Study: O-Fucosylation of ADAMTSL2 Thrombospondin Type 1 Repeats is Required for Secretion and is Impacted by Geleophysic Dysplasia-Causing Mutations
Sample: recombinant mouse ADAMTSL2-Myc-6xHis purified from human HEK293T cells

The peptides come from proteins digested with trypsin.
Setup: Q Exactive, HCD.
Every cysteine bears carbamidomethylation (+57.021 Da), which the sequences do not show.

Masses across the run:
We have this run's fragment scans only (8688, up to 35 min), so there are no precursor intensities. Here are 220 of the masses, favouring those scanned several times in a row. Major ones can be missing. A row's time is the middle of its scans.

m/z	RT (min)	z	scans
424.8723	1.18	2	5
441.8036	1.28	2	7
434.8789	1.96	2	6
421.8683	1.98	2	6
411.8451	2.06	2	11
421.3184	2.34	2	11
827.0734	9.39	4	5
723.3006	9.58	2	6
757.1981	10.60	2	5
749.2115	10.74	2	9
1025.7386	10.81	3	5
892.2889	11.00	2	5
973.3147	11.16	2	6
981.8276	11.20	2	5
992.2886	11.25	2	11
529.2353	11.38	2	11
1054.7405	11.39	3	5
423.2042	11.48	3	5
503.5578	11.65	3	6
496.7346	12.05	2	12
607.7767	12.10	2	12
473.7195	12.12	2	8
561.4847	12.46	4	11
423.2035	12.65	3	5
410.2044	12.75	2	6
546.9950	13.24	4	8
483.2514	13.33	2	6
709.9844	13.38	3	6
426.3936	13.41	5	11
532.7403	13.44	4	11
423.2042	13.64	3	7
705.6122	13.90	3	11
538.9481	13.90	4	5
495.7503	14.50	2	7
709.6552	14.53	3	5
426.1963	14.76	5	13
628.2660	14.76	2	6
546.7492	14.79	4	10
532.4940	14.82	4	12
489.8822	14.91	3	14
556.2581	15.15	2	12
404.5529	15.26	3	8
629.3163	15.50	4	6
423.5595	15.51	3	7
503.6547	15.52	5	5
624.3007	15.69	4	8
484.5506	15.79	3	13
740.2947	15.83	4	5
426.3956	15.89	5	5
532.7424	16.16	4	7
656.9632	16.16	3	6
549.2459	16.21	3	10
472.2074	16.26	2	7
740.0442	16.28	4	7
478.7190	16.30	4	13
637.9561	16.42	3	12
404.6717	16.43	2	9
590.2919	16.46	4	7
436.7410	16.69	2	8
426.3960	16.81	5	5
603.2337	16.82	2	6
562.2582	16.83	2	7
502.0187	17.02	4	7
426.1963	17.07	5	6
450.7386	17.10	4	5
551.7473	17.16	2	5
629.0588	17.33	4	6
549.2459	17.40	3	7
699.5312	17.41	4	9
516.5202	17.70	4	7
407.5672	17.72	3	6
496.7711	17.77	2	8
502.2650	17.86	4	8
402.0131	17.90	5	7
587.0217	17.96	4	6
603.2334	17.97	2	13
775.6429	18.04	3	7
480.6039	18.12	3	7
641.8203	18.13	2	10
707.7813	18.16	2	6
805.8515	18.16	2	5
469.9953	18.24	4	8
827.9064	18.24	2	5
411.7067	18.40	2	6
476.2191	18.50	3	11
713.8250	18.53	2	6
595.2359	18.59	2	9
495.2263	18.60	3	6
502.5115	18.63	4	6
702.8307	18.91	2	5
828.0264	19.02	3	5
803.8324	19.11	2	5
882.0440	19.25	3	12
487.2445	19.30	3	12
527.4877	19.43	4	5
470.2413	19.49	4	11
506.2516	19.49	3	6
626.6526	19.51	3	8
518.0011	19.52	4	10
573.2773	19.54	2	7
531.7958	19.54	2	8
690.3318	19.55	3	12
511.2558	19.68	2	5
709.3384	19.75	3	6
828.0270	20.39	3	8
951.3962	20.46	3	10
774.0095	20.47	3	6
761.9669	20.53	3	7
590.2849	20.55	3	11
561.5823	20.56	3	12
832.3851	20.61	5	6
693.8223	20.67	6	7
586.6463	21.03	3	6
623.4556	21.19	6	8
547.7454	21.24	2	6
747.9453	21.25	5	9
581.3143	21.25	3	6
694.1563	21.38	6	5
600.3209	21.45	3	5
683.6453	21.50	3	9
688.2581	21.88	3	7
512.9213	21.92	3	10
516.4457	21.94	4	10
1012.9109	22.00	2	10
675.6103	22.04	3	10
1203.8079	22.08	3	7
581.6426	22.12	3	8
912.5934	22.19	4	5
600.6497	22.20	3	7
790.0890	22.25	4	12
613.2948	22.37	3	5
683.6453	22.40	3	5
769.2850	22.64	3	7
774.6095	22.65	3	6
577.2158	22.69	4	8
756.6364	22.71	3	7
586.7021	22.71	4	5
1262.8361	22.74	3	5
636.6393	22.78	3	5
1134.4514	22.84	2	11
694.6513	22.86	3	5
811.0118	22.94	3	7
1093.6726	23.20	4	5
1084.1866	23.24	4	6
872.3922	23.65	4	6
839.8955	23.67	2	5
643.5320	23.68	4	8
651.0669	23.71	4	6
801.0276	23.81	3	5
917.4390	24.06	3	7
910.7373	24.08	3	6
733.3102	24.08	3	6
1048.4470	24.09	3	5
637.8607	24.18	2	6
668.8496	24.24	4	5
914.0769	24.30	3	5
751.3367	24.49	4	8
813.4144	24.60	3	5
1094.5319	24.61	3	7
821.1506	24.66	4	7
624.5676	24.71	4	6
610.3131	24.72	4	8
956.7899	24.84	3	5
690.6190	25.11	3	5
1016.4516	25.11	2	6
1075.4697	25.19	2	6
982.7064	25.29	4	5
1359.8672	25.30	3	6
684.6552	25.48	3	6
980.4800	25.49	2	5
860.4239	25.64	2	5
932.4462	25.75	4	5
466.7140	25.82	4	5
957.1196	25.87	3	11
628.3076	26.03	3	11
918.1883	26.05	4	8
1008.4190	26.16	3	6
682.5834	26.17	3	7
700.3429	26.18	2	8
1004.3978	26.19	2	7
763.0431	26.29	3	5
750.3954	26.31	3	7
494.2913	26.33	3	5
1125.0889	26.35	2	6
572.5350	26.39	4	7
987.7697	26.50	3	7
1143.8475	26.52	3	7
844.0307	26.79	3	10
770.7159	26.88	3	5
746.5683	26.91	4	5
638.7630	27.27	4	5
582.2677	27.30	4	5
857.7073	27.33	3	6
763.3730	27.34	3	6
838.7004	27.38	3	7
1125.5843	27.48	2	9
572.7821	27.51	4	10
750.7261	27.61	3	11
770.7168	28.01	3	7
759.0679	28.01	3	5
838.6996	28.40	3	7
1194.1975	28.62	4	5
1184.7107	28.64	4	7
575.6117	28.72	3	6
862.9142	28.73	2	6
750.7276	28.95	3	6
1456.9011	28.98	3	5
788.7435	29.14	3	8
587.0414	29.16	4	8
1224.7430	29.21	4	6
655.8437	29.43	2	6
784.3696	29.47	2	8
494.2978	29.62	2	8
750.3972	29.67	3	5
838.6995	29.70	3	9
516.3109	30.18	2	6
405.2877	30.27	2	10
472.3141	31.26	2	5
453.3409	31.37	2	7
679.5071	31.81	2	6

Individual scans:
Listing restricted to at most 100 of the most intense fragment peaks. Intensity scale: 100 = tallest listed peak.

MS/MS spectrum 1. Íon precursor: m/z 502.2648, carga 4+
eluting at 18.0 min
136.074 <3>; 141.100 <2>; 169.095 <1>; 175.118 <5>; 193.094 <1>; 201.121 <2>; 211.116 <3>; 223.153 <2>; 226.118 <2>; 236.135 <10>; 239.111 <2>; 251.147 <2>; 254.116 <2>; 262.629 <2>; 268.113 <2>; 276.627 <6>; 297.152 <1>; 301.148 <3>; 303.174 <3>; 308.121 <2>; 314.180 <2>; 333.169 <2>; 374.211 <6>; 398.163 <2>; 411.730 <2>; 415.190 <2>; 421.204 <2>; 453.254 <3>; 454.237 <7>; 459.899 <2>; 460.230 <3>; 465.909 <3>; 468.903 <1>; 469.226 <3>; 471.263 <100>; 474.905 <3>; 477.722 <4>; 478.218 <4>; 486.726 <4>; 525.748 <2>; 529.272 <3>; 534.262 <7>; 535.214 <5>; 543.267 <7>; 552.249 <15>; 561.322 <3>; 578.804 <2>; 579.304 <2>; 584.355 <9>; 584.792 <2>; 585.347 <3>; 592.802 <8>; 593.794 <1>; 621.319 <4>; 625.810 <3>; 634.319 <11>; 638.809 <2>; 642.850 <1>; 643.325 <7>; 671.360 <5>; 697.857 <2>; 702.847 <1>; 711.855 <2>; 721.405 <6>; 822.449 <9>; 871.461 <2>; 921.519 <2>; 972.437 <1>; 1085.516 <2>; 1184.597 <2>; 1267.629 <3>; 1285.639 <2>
ID: KGN(deam)NHLGYSLVTHIPAGAR
Assignment confidence: 85%
Lower-ranked matches: KGNN(deam)HLGYSLVTHIPAGAR [10%]
The doubt is over which residue is modified.
From: ADAMTS-like protein 2 (Adamtsl2, Q7TSK7)
Ion assignments (top candidate): imm Y at 136.074; b_2-17 at 169.095; y_1 at 175.118; SL internal at 201.121; TH-28 internal at 211.116; HL-28 internal at 223.153; PAG internal at 226.118; y_5^2+ at 236.135; TH internal at 239.111; HL internal at 251.147; b_5-17^2+ at 268.113; b_5^2+ at 276.627; PAGA internal at 297.152; b_3 at 301.148; y_3 at 303.174; GYS internal at 308.121; b_6^2+ at 333.169; y_4 at 374.211; b_4-17 at 398.163; y_8^2+ at 411.730; b_4 at 415.190; LGYS internal at 421.204; y_5-17 at 454.237; y_5 at 471.263; b_13^3+ at 474.905; b_9-18^2+ at 477.722; b_9-17^2+ at 478.218; b_9^2+ at 486.726; b_10-18^2+ at 534.262; b_10^2+ at 543.267; b_5 at 552.249; y_11^2+ at 561.322; b_11^2+ at 592.802; b_12-18^2+ at 634.319; y_12^2+ at 642.850; b_12^2+ at 643.325; y_13^2+ at 671.360; b_13-18^2+ at 702.847; b_13^2+ at 711.855; y_7 at 721.405; y_8 at 822.449; y_9 at 921.519; b_9 at 972.437; b_11 at 1184.597; b_12-18 at 1267.629; b_12 at 1285.639

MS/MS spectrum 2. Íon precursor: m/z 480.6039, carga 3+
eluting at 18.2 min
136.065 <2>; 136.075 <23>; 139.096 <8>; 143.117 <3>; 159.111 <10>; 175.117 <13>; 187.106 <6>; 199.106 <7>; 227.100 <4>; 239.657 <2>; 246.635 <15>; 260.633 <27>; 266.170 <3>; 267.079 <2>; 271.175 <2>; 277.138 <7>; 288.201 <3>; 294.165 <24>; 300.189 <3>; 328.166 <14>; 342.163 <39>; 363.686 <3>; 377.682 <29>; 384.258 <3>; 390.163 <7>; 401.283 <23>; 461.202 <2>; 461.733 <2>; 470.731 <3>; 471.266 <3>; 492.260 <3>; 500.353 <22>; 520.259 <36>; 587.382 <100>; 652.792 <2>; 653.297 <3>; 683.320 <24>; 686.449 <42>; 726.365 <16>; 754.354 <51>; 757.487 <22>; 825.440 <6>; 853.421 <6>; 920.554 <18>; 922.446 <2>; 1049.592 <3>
ID: RHPEYAVSVLLR
Assignment confidence: 99%
From: Albumin (ALB, P02769, Bos taurus), a common contaminant
Ion assignments: imm Y at 136.075; y_1 at 175.117; b_3-18^2+ at 187.106; PE-28 internal at 199.106; PE internal at 227.100; b_4^2+ at 260.633; a_2 at 266.170; y_2-17 at 271.175; b_2-17 at 277.138; y_2 at 288.201; b_2 at 294.165; SVL internal at 300.189; b_5^2+ at 342.163; b_6^2+ at 377.682; y_3-17 at 384.258; PEY internal at 390.163; y_3 at 401.283; PEYA internal at 461.202; b_8^2+ at 470.731; a_4 at 492.260; y_4 at 500.353; b_4 at 520.259; y_5 at 587.382; b_5 at 683.320; y_6 at 686.449; a_6 at 726.365; b_6 at 754.354; y_7 at 757.487; b_7 at 853.421; y_8 at 920.554; b_8-18 at 922.446; y_9 at 1049.592

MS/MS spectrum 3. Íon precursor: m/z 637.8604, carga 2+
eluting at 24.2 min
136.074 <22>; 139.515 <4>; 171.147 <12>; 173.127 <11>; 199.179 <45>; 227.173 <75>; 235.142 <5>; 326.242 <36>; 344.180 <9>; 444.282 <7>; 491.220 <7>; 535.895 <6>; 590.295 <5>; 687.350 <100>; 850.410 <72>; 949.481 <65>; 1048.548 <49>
ID: LLVVYPWTQR
Assignment confidence: 99%
From: Hemoglobin subunit beta (HBB, P02070, Bos taurus) (or a close relative), a common contaminant
Ion assignments: imm Y at 136.074; a_2 at 199.179; b_2 at 227.173; b_3 at 326.242; y_5^2+ at 344.180; y_4 at 590.295; y_5 at 687.350; y_6 at 850.410; y_7 at 949.481; y_8 at 1048.548

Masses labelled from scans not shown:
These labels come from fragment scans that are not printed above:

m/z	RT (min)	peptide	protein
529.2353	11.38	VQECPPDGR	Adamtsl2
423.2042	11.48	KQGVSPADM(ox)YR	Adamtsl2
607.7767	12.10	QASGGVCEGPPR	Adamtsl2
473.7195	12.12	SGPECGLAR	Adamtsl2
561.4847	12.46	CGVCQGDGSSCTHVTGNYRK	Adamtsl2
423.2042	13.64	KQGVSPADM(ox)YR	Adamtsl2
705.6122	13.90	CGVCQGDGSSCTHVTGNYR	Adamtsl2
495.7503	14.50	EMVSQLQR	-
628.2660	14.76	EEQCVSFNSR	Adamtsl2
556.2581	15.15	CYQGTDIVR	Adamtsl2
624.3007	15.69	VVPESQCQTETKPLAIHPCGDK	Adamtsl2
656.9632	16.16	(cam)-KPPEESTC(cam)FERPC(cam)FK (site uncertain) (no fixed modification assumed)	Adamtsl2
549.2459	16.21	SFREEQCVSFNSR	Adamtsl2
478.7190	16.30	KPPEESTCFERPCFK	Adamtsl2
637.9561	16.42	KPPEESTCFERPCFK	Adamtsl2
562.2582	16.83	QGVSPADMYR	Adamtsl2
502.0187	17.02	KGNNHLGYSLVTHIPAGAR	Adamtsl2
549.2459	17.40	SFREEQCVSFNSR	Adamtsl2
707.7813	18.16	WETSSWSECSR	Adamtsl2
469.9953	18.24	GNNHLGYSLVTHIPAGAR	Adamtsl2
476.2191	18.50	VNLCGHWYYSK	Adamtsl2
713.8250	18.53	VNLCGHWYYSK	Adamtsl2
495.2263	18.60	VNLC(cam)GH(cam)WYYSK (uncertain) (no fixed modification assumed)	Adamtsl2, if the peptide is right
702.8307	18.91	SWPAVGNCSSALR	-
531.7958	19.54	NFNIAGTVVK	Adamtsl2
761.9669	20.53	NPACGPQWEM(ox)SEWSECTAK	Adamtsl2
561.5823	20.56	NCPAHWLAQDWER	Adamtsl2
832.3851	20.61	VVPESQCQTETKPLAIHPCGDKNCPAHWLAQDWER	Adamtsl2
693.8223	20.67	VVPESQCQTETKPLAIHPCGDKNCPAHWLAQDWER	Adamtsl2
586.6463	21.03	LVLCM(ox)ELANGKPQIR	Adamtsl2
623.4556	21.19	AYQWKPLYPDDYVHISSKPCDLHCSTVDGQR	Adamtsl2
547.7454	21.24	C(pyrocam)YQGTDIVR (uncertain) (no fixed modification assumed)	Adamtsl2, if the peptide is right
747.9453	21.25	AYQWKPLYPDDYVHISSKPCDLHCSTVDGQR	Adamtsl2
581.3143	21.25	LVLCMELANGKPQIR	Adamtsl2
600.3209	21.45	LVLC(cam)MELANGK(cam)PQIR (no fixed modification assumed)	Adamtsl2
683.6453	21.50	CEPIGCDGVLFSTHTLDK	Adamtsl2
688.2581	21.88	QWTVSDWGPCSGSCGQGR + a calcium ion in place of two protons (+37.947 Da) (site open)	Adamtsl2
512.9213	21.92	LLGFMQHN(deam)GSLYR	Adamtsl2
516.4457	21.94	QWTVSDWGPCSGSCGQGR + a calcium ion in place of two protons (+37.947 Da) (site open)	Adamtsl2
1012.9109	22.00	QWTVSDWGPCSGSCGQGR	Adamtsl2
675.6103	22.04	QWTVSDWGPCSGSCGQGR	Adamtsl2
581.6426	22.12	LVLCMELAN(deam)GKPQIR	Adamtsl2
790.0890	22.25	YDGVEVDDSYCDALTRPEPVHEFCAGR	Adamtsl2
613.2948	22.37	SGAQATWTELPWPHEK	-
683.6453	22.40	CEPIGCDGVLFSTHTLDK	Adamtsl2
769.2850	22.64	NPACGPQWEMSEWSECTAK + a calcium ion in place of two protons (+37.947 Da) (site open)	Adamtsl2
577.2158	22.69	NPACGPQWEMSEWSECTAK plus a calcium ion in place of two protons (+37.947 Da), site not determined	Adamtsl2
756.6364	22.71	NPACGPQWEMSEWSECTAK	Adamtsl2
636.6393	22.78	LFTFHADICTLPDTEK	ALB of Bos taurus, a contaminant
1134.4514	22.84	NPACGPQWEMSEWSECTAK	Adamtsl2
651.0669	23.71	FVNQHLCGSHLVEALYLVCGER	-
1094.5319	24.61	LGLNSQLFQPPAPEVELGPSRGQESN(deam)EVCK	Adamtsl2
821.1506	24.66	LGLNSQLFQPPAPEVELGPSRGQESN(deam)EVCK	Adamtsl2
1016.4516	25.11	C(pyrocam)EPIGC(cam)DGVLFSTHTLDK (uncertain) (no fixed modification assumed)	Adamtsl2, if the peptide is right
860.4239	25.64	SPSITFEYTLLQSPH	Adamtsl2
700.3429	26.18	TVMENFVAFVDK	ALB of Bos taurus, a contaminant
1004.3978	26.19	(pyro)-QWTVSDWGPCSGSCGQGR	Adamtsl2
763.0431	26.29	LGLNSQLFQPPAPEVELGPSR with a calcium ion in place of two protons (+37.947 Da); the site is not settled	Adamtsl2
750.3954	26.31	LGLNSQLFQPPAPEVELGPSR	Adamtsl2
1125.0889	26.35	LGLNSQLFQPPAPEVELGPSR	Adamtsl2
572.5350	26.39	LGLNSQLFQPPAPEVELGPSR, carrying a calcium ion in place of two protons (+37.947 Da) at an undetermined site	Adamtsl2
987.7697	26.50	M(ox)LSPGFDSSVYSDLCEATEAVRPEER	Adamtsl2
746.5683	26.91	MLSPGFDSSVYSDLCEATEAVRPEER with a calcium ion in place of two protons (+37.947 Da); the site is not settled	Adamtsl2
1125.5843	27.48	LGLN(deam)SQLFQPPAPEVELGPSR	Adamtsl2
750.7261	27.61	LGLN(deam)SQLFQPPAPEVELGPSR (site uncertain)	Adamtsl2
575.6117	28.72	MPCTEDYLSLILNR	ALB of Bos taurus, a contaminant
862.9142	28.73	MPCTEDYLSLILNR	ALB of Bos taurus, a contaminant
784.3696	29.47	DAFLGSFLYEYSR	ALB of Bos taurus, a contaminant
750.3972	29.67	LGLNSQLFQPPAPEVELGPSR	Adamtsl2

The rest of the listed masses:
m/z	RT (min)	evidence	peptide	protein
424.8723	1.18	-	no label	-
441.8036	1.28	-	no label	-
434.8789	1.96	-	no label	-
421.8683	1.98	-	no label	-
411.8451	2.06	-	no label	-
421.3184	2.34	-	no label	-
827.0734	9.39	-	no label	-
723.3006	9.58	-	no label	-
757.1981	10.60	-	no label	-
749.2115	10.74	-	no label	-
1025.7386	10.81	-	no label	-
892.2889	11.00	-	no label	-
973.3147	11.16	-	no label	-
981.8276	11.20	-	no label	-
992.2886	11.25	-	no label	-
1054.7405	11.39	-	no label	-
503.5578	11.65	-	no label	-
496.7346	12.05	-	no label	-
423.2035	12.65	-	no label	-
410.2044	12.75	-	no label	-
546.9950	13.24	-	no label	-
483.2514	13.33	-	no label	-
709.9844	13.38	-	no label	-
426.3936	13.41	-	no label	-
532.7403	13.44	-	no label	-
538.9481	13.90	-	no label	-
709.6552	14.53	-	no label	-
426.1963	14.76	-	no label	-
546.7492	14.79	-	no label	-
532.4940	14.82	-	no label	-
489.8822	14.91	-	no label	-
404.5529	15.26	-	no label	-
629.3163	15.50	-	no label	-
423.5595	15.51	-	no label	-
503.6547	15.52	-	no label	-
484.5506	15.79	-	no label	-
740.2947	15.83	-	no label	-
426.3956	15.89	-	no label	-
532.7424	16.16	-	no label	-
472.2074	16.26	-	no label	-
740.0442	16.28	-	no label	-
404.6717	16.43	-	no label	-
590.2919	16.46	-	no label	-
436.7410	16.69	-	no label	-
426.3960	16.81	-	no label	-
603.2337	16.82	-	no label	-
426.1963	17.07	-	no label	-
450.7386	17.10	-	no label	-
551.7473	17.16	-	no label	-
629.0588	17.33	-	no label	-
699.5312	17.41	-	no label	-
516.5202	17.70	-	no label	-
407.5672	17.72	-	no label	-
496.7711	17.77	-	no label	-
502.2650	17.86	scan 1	KGN(deam)NHLGYSLVTHIPAGAR (site uncertain)	Adamtsl2
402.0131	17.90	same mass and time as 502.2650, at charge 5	KGN(deam)NHLGYSLVTHIPAGAR (site uncertain)	Adamtsl2
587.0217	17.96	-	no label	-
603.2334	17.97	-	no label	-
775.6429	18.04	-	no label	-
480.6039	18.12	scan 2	RHPEYAVSVLLR	ALB of Bos taurus, a contaminant
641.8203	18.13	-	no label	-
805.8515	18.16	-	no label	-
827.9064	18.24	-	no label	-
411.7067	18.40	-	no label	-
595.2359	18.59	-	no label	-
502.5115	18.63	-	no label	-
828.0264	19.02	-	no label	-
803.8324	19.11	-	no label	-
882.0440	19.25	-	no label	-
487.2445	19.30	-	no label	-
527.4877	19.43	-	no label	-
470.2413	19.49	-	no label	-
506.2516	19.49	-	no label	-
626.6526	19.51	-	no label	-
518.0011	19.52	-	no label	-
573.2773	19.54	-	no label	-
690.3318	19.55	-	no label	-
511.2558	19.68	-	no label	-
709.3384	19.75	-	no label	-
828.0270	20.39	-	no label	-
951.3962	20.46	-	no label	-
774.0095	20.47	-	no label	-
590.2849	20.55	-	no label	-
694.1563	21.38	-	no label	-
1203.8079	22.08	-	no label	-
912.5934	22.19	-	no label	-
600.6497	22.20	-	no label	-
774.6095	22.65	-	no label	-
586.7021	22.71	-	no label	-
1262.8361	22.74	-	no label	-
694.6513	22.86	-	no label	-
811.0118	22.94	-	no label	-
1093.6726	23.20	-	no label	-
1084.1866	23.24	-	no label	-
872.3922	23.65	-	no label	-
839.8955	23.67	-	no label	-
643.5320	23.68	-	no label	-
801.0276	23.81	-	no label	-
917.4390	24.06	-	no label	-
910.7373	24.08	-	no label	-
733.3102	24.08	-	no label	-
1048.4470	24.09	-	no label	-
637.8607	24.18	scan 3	LLVVYPWTQR	HBB of Bos taurus (or a close relative), a contaminant
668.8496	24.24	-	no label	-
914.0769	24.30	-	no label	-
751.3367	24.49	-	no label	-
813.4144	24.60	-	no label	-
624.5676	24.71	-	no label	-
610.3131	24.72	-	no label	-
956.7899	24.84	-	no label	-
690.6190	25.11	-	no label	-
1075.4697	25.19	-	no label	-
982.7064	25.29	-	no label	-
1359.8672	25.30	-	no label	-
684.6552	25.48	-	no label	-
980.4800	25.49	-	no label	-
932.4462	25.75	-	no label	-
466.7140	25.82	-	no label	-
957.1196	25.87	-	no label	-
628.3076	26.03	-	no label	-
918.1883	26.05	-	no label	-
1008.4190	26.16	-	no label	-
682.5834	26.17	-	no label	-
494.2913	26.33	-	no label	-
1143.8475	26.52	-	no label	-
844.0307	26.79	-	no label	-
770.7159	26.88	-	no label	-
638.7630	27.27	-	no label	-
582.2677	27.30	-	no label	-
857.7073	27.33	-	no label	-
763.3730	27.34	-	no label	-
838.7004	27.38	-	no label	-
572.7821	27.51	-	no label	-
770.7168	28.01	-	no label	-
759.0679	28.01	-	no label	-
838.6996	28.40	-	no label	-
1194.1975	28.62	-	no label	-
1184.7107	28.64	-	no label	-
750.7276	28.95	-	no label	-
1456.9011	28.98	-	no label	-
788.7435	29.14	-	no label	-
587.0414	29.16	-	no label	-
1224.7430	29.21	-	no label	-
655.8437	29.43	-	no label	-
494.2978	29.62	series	likely an ethoxylated polymer, one of a series with steps of C2H4O	-
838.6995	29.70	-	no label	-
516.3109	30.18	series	likely an ethoxylated polymer, one of a series with steps of C2H4O	-
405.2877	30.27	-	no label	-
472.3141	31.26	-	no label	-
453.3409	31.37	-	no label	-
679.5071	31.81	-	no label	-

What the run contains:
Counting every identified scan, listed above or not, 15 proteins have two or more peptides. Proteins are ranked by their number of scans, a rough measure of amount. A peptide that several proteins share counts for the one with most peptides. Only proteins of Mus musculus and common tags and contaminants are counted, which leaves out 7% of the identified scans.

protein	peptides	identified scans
ADAMTS-like protein 2 (Adamtsl2, Q7TSK7)	55	583
Albumin (ALB, P02769, Bos taurus), a common contaminant	28	95
Alpha-2-macroglobulin (A2M, Q7SIH1, Bos taurus), a common contaminant	37	73
Complement C3 (C3, Q2UVX4, Bos taurus), a common contaminant	17	27
Apolipoprotein A-I (APOA1, P15497, Bos taurus), a common contaminant	9	12
Hemoglobin subunit beta (HBB, P02070, Bos taurus), a common contaminant	5	11
Tubulin beta-5 chain (Tubb5, P99024)	9	10
Inter-alpha-trypsin inhibitor heavy chain H4 (ITIH4, Q3T052, Bos taurus), a common contaminant	5	10
Tubulin alpha-1B chain (Tuba1b, P05213) (or a close relative)	6	8
Heterogeneous nuclear ribonucleoprotein L (Hnrnpl, Q8R081)	5	8
Alpha-1-antiproteinase (SERPINA1, P34955, Bos taurus), a common contaminant	5	8
Hemoglobin subunit alpha (HBA, P01966, Bos taurus), a common contaminant	3	5
Elongation factor 2 (Eef2, P58252)	4	4
Splicing factor, proline- and glutamine-rich (Sfpq, Q8VIJ6)	3	4
ATP-dependent RNA helicase DHX15 (Dhx15, O35286)	2	2